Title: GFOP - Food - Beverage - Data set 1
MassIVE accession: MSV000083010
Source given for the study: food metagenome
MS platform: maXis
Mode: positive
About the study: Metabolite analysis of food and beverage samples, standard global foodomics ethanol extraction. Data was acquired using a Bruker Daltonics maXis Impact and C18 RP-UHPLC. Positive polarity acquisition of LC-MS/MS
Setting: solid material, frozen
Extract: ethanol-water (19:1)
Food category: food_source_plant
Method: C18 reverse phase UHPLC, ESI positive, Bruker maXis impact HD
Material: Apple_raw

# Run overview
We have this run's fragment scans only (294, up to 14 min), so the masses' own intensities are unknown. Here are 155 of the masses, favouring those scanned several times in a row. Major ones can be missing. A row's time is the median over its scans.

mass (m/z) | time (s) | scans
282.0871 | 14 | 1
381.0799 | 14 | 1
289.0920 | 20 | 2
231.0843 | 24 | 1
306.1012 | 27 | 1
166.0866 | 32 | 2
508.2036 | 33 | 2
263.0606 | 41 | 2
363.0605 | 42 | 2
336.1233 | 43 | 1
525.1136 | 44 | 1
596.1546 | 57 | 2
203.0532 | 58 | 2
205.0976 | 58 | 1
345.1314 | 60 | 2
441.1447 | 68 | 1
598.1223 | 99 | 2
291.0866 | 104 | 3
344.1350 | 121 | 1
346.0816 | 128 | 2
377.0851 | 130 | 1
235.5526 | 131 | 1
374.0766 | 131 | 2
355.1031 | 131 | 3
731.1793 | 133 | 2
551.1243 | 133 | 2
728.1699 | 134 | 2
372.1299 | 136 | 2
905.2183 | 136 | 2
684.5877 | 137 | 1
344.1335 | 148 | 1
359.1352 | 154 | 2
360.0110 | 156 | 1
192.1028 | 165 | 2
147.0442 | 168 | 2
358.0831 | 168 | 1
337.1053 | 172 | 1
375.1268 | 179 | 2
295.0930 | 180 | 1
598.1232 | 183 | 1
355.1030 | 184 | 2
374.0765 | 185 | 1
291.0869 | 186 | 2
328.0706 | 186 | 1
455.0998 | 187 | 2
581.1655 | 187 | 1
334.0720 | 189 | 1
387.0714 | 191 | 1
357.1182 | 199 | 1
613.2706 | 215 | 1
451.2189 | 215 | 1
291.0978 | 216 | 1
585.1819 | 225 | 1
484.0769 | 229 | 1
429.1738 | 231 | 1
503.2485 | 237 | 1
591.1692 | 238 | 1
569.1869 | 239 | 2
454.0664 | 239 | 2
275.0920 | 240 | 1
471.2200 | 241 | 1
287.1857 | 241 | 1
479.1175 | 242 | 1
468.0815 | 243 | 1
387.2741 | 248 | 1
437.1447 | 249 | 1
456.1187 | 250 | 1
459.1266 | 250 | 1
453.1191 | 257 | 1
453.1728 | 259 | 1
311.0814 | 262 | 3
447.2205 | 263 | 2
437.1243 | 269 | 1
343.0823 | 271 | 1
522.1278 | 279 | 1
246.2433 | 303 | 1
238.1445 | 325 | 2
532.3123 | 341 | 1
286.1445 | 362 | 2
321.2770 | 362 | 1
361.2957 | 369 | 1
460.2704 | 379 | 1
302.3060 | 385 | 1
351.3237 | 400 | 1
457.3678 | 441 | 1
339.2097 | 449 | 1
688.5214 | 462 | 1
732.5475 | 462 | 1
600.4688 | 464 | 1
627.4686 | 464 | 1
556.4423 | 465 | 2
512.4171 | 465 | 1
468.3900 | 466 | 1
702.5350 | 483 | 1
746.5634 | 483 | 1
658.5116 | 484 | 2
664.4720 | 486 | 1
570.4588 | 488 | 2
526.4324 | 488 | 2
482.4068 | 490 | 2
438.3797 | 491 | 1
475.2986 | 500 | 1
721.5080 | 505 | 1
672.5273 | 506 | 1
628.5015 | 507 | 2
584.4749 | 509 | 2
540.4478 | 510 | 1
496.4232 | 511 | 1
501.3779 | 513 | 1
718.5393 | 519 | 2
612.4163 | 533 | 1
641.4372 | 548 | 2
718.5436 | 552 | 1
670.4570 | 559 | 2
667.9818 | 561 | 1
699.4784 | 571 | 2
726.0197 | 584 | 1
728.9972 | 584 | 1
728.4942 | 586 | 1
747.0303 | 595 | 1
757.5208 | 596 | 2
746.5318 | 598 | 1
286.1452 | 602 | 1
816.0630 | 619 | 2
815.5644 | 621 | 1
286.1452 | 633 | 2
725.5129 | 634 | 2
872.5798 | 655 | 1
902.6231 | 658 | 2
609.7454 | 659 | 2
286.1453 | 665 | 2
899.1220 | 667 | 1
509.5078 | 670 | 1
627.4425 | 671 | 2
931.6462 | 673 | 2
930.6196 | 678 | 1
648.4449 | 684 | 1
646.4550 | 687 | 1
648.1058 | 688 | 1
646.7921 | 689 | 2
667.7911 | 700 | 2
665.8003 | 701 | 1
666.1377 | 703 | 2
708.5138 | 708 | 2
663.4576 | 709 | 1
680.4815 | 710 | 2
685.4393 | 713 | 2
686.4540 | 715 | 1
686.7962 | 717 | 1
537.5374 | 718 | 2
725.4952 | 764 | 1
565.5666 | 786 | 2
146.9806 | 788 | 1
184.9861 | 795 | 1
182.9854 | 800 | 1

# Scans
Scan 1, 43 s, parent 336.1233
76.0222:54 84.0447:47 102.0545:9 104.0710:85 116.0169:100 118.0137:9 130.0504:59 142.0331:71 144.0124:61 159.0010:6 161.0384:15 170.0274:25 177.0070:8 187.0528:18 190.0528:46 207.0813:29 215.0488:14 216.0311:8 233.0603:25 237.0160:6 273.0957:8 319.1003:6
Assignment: [M+H]+ of C12H21N3O6S; probably Glutathione ethyl ester, CCOC(=O)CNC(=O)C(CS)NC(=O)CCC(N)C(=O)O or a near isomer.
Peaks: 76.0222 C2H6NS+; 84.0447 C4H6NO+; 102.0545 C4H8NO2+; 104.0710 C4H10NO2+; 116.0169 C4H6NOS+; 118.0137 C3H4NO4+; 130.0504 C5H8NO3+; 142.0331 C6H8NOS+ (C6H14N2O5 lost); 144.0124 C5H6NO2S+ (C7H16N2O4 lost); 161.0384 C5H9N2O2S+ (C7H13NO4 lost); 170.0274 C7H8NO2S+ (C5H14N2O4 lost); 190.0528 C7H12NO3S+ (C5H10N2O3 lost); 215.0488 C8H11N2O3S+ (C4H11NO3 lost); 233.0603 C8H13N2O4S+ (C4H9NO2 lost)

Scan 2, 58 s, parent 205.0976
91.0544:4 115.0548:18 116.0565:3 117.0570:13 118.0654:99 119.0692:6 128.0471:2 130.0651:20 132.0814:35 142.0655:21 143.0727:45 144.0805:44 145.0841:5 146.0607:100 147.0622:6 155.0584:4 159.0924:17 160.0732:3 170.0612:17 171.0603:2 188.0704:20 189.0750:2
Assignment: [M+H]+, C11H12N2O2, NC(Cc1c[nH]c2ccccc12)C(=O)O, Tryptophan [level 2].
Peaks: 91.0544 C7H7+ (C4H6N2O2 lost); 115.0548 C9H7+ (C2H6N2O2 lost); 117.0570 C8H7N+•; 118.0654 C8H8N+ (piece *c1c[nH]c2ccccc12); 130.0651 C9H8N+ indolylmethyl (quinolinium); 132.0814 C9H10N+ (piece *Cc1c[nH]c2ccccc12); 142.0655 C10H8N+ (CH5NO2 lost); 143.0727 C10H9N+•; 144.0805 C10H10N+ (CH3NO2 lost); 146.0607 C9H8NO+ (C2H5NO lost); 159.0924 C10H11N2+ tryptophan immonium; 170.0612 C11H8NO+ (H2O + NH3 lost); 188.0704 C11H10NO2+ (NH3 lost)

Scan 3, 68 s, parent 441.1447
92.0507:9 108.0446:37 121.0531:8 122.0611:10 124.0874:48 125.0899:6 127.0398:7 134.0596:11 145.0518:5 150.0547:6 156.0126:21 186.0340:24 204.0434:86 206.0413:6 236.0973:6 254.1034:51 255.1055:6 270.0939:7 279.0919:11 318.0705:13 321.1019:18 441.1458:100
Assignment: [M+H]+ of C18H24N4O7S, probably Cc1cc(C)nc(NS(=O)(=O)c2ccc(NC3OC(CO)C(O)C(O)C3O)cc2)n1.
Candidates for C18H24N4O7S [M+H]+, with the chance of each: 76% Cc1cc(C)nc(NS(=O)(=O)c2ccc(NC3OC(CO)C(O)C(O)C3O)cc2)n1; 24% something else
Peaks: 108.0446 C6H6NO+; 122.0611 C7H8NO+; 124.0874 C6H10N3+ (piece *Nc1nc(C)cc(C)n1); 127.0398 C6H7O3+; 134.0596 C8H8NO+; 145.0518 C7H5N4+; 150.0547 C8H8NO2+; 206.0413 C5H8N3O6+; 254.1034 C12H16NO5+ (piece *c1ccc(NC2OC(CO)C(O)C(O)C2O)cc1); 279.0919 C12H15N4O2S+ (piece *Nc1ccc(S(=O)(=O)Nc2nc(C)cc(C)n2)cc1); 321.1019 C14H17N4O3S+ (C4H8O4 lost); 441.1458 C18H25N4O7S+ (precursor)

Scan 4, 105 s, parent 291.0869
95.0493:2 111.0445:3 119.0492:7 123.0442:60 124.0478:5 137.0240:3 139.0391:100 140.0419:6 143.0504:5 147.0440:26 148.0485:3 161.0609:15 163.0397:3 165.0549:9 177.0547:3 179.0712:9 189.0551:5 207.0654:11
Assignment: Putatively epicatechin (C15H14O6, [M+H]+): Oc1cc(O)c2c(c1)OC(c1ccc(O)c(O)c1)C(O)C2 Ambiguous: 3`,4,4`,5,7-Pentahydroxyflavan (Oc1cc(O)c2c(c1)OC(c1ccc(O)c(O)c1)CC2O) fits too.
Peaks: 111.0445 C6H7O2+ (C9H8O4 lost); 119.0492 C8H7O+ (C7H8O5 lost); 123.0442 C7H7O2+ (C8H8O4 lost); 137.0240 C7H5O3+ (C8H10O3 lost); 139.0391 C7H7O3+ (C8H8O3 lost); 143.0504 C10H7O+ (C5H8O5 lost); 147.0440 C9H7O2+ (C6H8O4 lost); 161.0609 C10H9O2+ (C5H6O4 lost); 163.0397 C9H7O3+ (C6H8O3 lost); 165.0549 C9H9O3+ (C6H6O3 lost); 177.0547 C10H9O3+ (C5H6O3 lost); 179.0712 C10H11O3+ (C5H4O3 lost); 189.0551 C11H9O3+ (C4H6O3 lost); 207.0654 C11H11O4+ (C4H4O2 lost)

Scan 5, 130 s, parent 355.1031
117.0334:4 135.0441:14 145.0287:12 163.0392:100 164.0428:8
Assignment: [M+H]+ of Chlorogenic Acid (C16H18O9); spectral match. O=C(C=Cc1ccc(O)c(O)c1)OC1CC(O)(C(=O)O)CC(O)C1O The isomer Cryptochlorogenic acid (O=C(C=Cc1ccc(O)c(O)c1)OC1C(O)CC(O)(C(=O)O)CC1O) fits about as well.
Peaks: 117.0334 C8H5O+; 135.0441 C8H7O2+; 145.0287 C9H5O2+; 163.0392 C9H7O3+ (C7H12O6 lost)

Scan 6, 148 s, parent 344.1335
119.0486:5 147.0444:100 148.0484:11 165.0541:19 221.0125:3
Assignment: Tentatively Coumaroyl Hexoside, O=C(C=Cc1ccc(O)cc1)OC1OC(CO)C(O)C(O)C1O or a related isomer (C15H18O8, [M+NH4]+). Class: Cinnamic acids and derivatives.
Peaks: 119.0486 C8H7O+; 147.0444 C9H7O2+ (C6H15NO6 lost); 165.0541 C9H9O3+ (C6H13NO5 lost)

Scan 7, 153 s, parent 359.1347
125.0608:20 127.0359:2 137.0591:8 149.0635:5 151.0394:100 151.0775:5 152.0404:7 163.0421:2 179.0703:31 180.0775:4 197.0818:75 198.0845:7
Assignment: Tentatively COc1cc(C(=O)CCOC2OC(CO)C(O)C(O)C2O)ccc1O or a related isomer (C16H22O9, [M+H]+).
Candidates for C16H22O9 [M+H]+, with the chance of each: 19% COc1cc(C(=O)CCOC2OC(CO)C(O)C(O)C2O)ccc1O; 81% something else
Peaks: 125.0608 C7H9O2+; 137.0591 C8H9O2+; 151.0394 C8H7O3+; 179.0703 C10H11O3+ (C6H12O6 lost); 197.0818 C10H13O4+ (C6H10O5 lost)

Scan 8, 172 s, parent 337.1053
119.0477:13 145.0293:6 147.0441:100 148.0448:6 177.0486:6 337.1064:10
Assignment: [M+Na]+ of C18H18O5, probably Diethylene glycol dibenzoate, O=C(OCCOCCOC(=O)c1ccccc1)c1ccccc1. This ion alone may not settle the call.
Peaks: 119.0477 C6H8NaO+; 145.0293 C9H5O2+ (C9H13NaO3 lost); 147.0441 C9H7O2+ (C9H11NaO3 lost); 337.1064 C18H18NaO5+ (precursor)

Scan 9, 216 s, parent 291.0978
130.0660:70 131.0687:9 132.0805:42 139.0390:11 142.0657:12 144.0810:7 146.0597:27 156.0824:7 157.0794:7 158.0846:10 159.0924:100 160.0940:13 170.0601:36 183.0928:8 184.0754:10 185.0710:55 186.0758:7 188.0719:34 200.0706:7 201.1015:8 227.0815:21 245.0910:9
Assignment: [M+H]+ of C14H14N2O5; best candidate, uncertain: Malonyltryptophan, O=C(O)CC(=O)NC(Cc1c[nH]c2ccccc12)C(=O)O.
Candidates for C14H14N2O5 [M+H]+, with the chance of each: 66% Malonyltryptophan, O=C(O)CC(=O)NC(Cc1c[nH]c2ccccc12)C(=O)O; 34% something else
Peaks: 130.0660 C9H8N+ (C5H7NO5 lost); 132.0805 C9H10N+ (C5H5NO5 lost); 139.0390 C7H7O3+ (C7H8N2O2 lost); 142.0657 C10H8N+ (C4H7NO5 lost); 144.0810 C10H10N+ (C4H5NO5 lost); 146.0597 C9H8NO+ (C5H7NO4 lost); 159.0924 C10H11N2+ (C4H4O5 lost); 170.0601 C11H8NO+ (C3H7NO4 lost); 183.0928 C12H11N2+ (C2H4O5 lost); 184.0754 C12H10NO+ (C2H5NO4 lost); 185.0710 C11H9N2O+ (C3H6O4 lost); 188.0719 C11H10NO2+ (C3H5NO3 lost); 200.0706 C12H10NO2+ (C2H5NO3 lost); 227.0815 C13H11N2O2+ (CH2O2 + H2O lost)

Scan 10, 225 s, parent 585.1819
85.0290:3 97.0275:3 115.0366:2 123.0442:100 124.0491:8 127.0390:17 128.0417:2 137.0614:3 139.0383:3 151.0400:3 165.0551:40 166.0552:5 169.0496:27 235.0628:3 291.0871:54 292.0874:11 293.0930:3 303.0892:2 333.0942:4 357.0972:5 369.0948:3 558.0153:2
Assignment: Tentatively 3-hydroxyphloretin 2'-O-xylosylglucoside, O=C(CCc1ccc(O)c(O)c1)c1c(O)cc(O)cc1OC1OC(COC2OCC(O)C(O)C2O)C(O)C(O)C1O or a related isomer (C26H32O15, [M+H]+).
Peaks: 123.0442 C7H7O2+; 127.0390 C6H7O3+; 165.0551 C9H9O3+; 169.0496 C8H9O4+; 291.0871 C15H15O6+; 357.0972 C19H17O7+

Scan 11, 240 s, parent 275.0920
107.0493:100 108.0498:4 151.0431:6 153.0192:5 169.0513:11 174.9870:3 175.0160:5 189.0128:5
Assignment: [M+H]+ of C15H14O5; probably phloretin, O=C(CCc1ccc(O)cc1)c1c(O)cc(O)cc1O or a near isomer. This scan alone may not settle the call.
Candidates for C15H14O5 [M+H]+, with the chance of each: 39% phloretin, O=C(CCc1ccc(O)cc1)c1c(O)cc(O)cc1O; 61% something else
Peaks: 107.0493 C7H7O+ (C8H8O4 lost); 153.0192 C7H5O4+ (C8H10O lost)

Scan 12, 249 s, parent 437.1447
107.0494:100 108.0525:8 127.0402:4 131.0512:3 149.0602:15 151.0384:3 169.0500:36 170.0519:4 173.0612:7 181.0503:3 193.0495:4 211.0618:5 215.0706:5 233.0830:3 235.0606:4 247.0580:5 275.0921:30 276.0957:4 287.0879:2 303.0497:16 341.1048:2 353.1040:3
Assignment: [M+H]+ of Phloridzin (C21H24O10); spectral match. O=C(CCc1ccc(O)cc1)c1c(O)cc(O)cc1OC1OC(CO)C(O)C(O)C1O A positional isomer or stereoisomer could give the same spectrum.
Peaks: 107.0494 C7H7O+; 149.0602 C9H9O2+; 151.0384 C8H7O3+; 169.0500 C8H9O4+; 181.0503 C9H9O4+; 193.0495 C10H9O4+; 215.0706 C13H11O3+; 235.0606 C12H11O5+; 275.0921 C15H15O5+ (C6H10O5 lost)

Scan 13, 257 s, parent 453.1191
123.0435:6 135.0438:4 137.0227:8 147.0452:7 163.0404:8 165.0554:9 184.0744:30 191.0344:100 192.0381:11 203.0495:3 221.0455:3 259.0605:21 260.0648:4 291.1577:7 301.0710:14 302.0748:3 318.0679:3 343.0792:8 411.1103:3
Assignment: [M+H]+ of C24H20O9; best candidate, uncertain: Cinchonain-Ib, O=C1CC(c2ccc(O)c(O)c2)c2c(cc(O)c3c2OC(c2ccc(O)c(O)c2)C(O)C3)O1.
Candidates for C24H20O9 [M+H]+, with the chance of each: 63% Cinchonain-Ib, O=C1CC(c2ccc(O)c(O)c2)c2c(cc(O)c3c2OC(c2ccc(O)c(O)c2)C(O)C3)O1; 5% cinchonain Id, O=C1CC(c2ccc(O)c(O)c2)c2c(O)cc3c(c2O1)CC(O)C(c1ccc(O)c(O)c1)O3; 4% O=C1CC(c2ccc(O)c(O)c2)c2c(cc3c(c2O)CC(O)C(c2ccc(O)c(O)c2)O3)O1; 28% something else
Peaks: 123.0435 C7H7O2+; 137.0227 C7H5O3+; 147.0452 C9H7O2+; 165.0554 C9H9O3+; 191.0344 C10H7O4+; 259.0605 C14H11O5+ (C10H10O4 lost); 301.0710 C16H13O6+ (C8H8O3 lost)

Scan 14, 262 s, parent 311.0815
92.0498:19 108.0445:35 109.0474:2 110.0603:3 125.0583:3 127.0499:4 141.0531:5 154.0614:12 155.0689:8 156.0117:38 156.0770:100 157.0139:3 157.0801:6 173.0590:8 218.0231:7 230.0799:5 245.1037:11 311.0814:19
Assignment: [M+H]+ of C12H14N4O4S, probably Sulfadimethoxine, COc1cc(NS(=O)(=O)c2ccc(N)cc2)nc(OC)n1.
Candidates for C12H14N4O4S [M+H]+, with the chance of each: 79% Sulfadimethoxine, COc1cc(NS(=O)(=O)c2ccc(N)cc2)nc(OC)n1; 9% sulphamoprine, COc1cc(OC)nc(NS(=O)(=O)c2ccc(N)cc2)n1; 5% Sulfadoxine, COc1ncnc(NS(=O)(=O)c2ccc(N)cc2)c1OC; 7% something else
Peaks: 92.0498 C6H6N+ (piece *c1ccc(N)cc1); 108.0445 C6H6NO+; 154.0614 C6H8N3O2+ (piece *Nc1cc(OC)nc(OC)n1); 156.0117 C6H6NO2S+ (piece *S(=O)(=O)c1ccc(N)cc1); 156.0770 C6H10N3O2+ (piece *Nc1cc(OC)nc(OC)n1); 218.0231 C6H8N3O4S+ (piece *S(=O)(=O)Nc1cc(OC)nc(OC)n1); 245.1037 C12H13N4O2+ (H2O2S lost); 311.0814 C12H15N4O4S+ (precursor)

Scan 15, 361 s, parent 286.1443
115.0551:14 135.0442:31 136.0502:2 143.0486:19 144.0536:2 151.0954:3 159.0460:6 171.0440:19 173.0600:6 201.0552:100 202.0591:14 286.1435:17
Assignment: C17H19NO3, seen as [M+H]+. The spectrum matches Piperine, O=C(C=CC=Cc1ccc2c(c1)OCO2)N1CCCCC1 (MSI level 2).
Peaks: 115.0551 C9H7+ (C8H13NO3 lost); 135.0442 C8H7O2+ (C9H13NO lost); 143.0486 C10H7O+ (C7H13NO2 lost); 171.0440 C11H7O2+ (C6H13NO lost); 173.0600 C11H9O2+ (piece *C=CC=Cc1ccc2c(c1)OCO2); 201.0552 C12H9O3+ (piece *C(=O)C=CC=Cc1ccc2c(c1)OCO2); 286.1435 C17H20NO3+ (precursor)

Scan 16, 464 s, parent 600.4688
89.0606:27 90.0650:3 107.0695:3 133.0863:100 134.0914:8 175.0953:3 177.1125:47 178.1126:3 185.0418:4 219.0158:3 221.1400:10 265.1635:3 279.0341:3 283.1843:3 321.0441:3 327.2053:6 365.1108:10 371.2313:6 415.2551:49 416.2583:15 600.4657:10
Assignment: [M+NH4]+ of C30H62O10; probably Polidocanol, CCCCCCCCCCCCOCCOCCOCCOCCOCCOCCOCCOCCOCCO or a near isomer. Class: Organooxygen compounds.
Peaks: 89.0606 C4H9O2+; 133.0863 C6H13O3+; 177.1125 C8H17O4+; 415.2551 C18H39O10+ (C12H27N lost); 600.4657 C30H66NO10+ (precursor)

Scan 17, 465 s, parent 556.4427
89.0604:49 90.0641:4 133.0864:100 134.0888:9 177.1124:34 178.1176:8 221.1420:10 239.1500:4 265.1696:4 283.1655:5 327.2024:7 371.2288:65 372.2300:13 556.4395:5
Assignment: [M+NH4]+ of C28H58O9; probably Octaethylene glycol monododecyl ether, CCCCCCCCCCCCOCCOCCOCCOCCOCCOCCOCCOCCO or a near isomer.
Peaks: 89.0604 C4H9O2+; 133.0864 C6H13O3+; 177.1124 C8H17O4+; 221.1420 C13H19NO2+•; 327.2024 C14H31O8+; 371.2288 C16H35O9+ (C12H27N lost); 556.4395 C28H62NO9+ (precursor)

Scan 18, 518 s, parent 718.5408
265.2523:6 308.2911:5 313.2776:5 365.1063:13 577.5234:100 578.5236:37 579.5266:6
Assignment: Lipid: PE 34:1 (C39H76NO8P, [M+H]+).
Peaks: 265.2523 C18H33O+

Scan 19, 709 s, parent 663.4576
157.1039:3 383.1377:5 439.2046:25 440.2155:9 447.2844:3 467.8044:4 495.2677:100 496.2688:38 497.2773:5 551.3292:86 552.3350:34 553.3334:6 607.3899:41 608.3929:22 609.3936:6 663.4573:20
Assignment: Putatively Tris(2,4-di-tert-butylphenyl)phosphate (C42H63O4P, [M+H]+): CC(C)(C)c1ccc(OP(=O)(Oc2ccc(C(C)(C)C)cc2C(C)(C)C)Oc2ccc(C(C)(C)C)cc2C(C)(C)C)c(C(C)(C)C)c1.
Peaks: 439.2046 C26H32O4P+; 495.2677 C30H40O4P+ (C12H24 lost); 551.3292 C34H48O4P+ (C8H16 lost); 663.4573 C42H64O4P+ (precursor)

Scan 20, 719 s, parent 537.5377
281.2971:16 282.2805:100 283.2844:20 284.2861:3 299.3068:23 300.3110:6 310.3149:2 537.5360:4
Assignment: Tentatively N-[2-(hexadecanoylamino)ethyl]hexadecanamide, CCCCCCCCCCCCCCCC(=O)NCCNC(=O)CCCCCCCCCCCCCCC or a related isomer (C34H68N2O2, [M+H]+).
Peaks: 282.2805 C18H36NO+; 299.3068 C18H39N2O+; 537.5360 C34H69N2O2+ (precursor)

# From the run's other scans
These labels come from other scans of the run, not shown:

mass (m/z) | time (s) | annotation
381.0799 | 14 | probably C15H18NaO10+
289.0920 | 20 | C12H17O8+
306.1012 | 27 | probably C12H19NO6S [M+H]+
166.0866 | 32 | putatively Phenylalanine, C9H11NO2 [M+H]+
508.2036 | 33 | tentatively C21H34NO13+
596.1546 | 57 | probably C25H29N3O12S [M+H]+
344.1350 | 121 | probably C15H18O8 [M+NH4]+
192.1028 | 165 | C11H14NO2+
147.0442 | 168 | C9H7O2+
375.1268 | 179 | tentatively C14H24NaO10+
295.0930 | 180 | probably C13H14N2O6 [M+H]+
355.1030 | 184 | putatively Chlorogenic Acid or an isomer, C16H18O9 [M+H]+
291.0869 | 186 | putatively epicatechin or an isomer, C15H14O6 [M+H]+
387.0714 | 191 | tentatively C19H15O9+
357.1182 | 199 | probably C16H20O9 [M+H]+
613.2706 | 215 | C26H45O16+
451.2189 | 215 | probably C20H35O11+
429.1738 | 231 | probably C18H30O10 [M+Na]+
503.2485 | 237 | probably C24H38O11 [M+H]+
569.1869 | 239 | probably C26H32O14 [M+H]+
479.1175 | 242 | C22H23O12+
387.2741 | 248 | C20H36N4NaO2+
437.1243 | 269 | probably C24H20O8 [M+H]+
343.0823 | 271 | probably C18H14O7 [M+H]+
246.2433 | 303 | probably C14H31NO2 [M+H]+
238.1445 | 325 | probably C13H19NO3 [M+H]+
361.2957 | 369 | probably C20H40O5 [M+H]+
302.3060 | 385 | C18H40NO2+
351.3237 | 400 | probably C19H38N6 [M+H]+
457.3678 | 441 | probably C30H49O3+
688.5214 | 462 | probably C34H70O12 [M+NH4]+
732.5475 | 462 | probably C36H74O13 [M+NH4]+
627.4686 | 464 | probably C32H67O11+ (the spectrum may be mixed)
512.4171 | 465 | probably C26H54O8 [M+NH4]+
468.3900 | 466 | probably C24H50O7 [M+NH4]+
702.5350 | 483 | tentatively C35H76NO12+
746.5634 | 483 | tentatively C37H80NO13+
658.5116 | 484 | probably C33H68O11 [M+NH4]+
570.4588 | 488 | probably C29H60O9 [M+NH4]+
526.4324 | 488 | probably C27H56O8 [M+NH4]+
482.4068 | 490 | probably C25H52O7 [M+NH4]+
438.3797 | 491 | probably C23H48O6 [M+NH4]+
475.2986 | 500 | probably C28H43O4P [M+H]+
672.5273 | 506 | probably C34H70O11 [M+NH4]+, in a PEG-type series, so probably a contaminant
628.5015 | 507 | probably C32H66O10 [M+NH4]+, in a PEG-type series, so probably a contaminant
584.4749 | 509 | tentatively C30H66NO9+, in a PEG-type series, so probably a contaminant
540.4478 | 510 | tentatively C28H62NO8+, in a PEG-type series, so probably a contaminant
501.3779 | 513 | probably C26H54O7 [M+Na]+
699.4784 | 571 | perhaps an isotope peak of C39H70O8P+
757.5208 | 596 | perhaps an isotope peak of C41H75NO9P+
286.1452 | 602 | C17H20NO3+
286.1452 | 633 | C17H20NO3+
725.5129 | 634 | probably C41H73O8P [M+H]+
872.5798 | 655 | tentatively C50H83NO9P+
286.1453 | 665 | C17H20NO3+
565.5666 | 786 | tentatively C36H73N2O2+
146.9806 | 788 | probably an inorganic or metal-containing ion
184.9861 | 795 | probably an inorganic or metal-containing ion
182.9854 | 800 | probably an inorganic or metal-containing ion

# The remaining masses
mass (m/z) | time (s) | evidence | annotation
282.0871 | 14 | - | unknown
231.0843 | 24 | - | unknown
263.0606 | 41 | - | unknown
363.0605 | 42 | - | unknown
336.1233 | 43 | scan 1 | likely Glutathione ethyl ester or an isomer, C12H21N3O6S [M+H]+
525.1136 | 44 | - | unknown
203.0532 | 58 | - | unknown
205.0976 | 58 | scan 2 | putatively Tryptophan, C11H12N2O2 [M+H]+
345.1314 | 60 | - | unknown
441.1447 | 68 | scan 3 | likely Cc1cc(C)nc(NS(=O)(=O)c2ccc(NC3OC(CO)C(O)C(O)C3O)cc2)n1, C18H24N4O7S [M+H]+
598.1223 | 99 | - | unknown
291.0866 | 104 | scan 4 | putatively epicatechin or an isomer, C15H14O6 [M+H]+
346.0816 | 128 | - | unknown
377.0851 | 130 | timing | probably [M+Na]+ of the molecule that gives 355.1031 (putatively Chlorogenic Acid or an isomer)
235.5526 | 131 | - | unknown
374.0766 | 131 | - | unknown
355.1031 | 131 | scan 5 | putatively Chlorogenic Acid or an isomer, C16H18O9 [M+H]+
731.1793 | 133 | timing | probably [2M+Na]+ of the molecule that gives 355.1031 (putatively Chlorogenic Acid or an isomer)
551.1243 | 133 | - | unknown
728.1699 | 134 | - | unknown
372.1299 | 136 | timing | probably [M+NH4]+ of the molecule that gives 355.1031 (putatively Chlorogenic Acid or an isomer)
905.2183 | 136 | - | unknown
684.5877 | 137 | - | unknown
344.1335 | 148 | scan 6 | tentatively Coumaroyl Hexoside or an isomer, C15H18O8 [M+NH4]+
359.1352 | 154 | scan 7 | tentatively COc1cc(C(=O)CCOC2OC(CO)C(O)C(O)C2O)ccc1O or an isomer, C16H22O9 [M+H]+
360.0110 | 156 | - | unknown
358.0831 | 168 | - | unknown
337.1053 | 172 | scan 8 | likely Diethylene glycol dibenzoate, C18H18O5 [M+Na]+, usually a lab contaminant
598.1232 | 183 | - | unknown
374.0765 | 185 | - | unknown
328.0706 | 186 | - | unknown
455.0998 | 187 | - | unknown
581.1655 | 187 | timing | probably [2M+H]+ of the molecule that gives 291.0869 (putatively epicatechin or an isomer)
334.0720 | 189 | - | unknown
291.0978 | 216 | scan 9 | tentatively Malonyltryptophan, C14H14N2O5 [M+H]+
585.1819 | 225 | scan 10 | tentatively 3-hydroxyphloretin 2'-O-xylosylglucoside or an isomer, C26H32O15 [M+H]+
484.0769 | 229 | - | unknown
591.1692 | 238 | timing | probably [M+Na]+ of the molecule that gives 569.1869 (C26H32O14)
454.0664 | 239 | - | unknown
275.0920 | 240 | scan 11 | likely phloretin or an isomer, C15H14O5 [M+H]+
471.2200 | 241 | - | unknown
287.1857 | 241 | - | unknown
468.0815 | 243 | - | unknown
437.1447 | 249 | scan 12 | putatively Phloridzin or an isomer, C21H24O10 [M+H]+
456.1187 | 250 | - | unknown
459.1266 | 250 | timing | probably [M+Na]+ of the molecule that gives 437.1447 (putatively Phloridzin or an isomer)
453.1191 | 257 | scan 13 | tentatively Cinchonain-Ib, C24H20O9 [M+H]+
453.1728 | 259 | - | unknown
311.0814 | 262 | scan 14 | likely Sulfadimethoxine, C12H14N4O4S [M+H]+, often an added standard
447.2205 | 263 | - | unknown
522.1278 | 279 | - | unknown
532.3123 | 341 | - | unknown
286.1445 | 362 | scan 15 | putatively Piperine, C17H19NO3 [M+H]+
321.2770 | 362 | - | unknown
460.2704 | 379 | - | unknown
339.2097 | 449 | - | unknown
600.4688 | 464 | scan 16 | likely Polidocanol or an isomer, C30H62O10 [M+NH4]+, usually a lab contaminant
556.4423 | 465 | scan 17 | likely Octaethylene glycol monododecyl ether or an isomer, C28H58O9 [M+NH4]+, usually a lab contaminant
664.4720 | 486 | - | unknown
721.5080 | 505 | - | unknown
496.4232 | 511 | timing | probably [M+NH4]+ of the molecule that gives 501.3779 (C26H54O7)
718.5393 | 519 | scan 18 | PE 34:1, C39H76NO8P [M+H]+
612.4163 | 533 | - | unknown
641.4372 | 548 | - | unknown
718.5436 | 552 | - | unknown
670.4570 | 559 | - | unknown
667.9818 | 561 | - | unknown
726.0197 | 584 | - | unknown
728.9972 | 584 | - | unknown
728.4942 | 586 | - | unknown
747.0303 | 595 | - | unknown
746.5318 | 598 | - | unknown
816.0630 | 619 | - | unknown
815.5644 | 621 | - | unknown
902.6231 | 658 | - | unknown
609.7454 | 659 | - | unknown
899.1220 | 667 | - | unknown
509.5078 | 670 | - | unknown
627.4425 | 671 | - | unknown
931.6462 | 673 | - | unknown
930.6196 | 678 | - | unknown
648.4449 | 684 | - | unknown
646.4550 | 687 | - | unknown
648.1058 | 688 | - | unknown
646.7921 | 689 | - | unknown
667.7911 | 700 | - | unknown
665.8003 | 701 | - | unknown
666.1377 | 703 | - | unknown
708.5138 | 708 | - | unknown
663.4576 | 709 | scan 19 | putatively Tris(2,4-di-tert-butylphenyl)phosphate, C42H63O4P [M+H]+, usually a lab contaminant
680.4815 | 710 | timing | probably [M+NH4]+ of the molecule that gives 663.4576 (putatively Tris(2,4-di-tert-butylphenyl)phosphate), usually a lab contaminant
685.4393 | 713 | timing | probably [M+Na]+ of the molecule that gives 663.4576 (putatively Tris(2,4-di-tert-butylphenyl)phosphate), usually a lab contaminant
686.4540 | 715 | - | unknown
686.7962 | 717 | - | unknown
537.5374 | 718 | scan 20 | tentatively N-[2-(hexadecanoylamino)ethyl]hexadecanamide or an isomer, C34H68N2O2 [M+H]+, usually a lab contaminant
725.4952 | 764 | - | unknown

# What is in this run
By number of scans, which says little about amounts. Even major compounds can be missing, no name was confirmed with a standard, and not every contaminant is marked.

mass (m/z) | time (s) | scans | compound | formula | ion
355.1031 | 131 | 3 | putatively Chlorogenic Acid or an isomer | C16H18O9 | [M+H]+
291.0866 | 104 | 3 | putatively epicatechin or an isomer | C15H14O6 | [M+H]+
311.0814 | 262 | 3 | likely Sulfadimethoxine, often an added standard | C12H14N4O4S | [M+H]+
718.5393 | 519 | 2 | PE 34:1 | C39H76NO8P | [M+H]+
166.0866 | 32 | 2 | putatively Phenylalanine | C9H11NO2 | [M+H]+
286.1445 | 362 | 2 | putatively Piperine | C17H19NO3 | [M+H]+
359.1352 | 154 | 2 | tentatively COc1cc(C(=O)CCOC2OC(CO)C(O)C(O)C2O)ccc1O or an isomer | C16H22O9 | [M+H]+
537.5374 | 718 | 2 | tentatively N-[2-(hexadecanoylamino)ethyl]hexadecanamide or an isomer, usually a lab contaminant | C34H68N2O2 | [M+H]+
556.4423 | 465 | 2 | likely Octaethylene glycol monododecyl ether or an isomer, usually a lab contaminant | C28H58O9 | [M+NH4]+
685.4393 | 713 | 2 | putatively Tris(2,4-di-tert-butylphenyl)phosphate, usually a lab contaminant | C42H63O4P | probably [M+Na]+
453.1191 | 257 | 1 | tentatively Cinchonain-Ib | C24H20O9 | [M+H]+
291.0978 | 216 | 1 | tentatively Malonyltryptophan | C14H14N2O5 | [M+H]+
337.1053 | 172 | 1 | likely Diethylene glycol dibenzoate, usually a lab contaminant | C18H18O5 | [M+Na]+
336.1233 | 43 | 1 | likely Glutathione ethyl ester or an isomer | C12H21N3O6S | [M+H]+
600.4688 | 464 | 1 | likely Polidocanol or an isomer, usually a lab contaminant | C30H62O10 | [M+NH4]+
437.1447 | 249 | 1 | putatively Phloridzin or an isomer | C21H24O10 | [M+H]+
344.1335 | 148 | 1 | tentatively Coumaroyl Hexoside or an isomer | C15H18O8 | [M+NH4]+
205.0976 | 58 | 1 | putatively Tryptophan | C11H12N2O2 | [M+H]+
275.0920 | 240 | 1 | likely phloretin or an isomer | C15H14O5 | [M+H]+
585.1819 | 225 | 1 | tentatively 3-hydroxyphloretin 2'-O-xylosylglucoside or an isomer | C26H32O15 | [M+H]+
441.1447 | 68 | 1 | likely Cc1cc(C)nc(NS(=O)(=O)c2ccc(NC3OC(CO)C(O)C(O)C3O)cc2)n1 | C18H24N4O7S | [M+H]+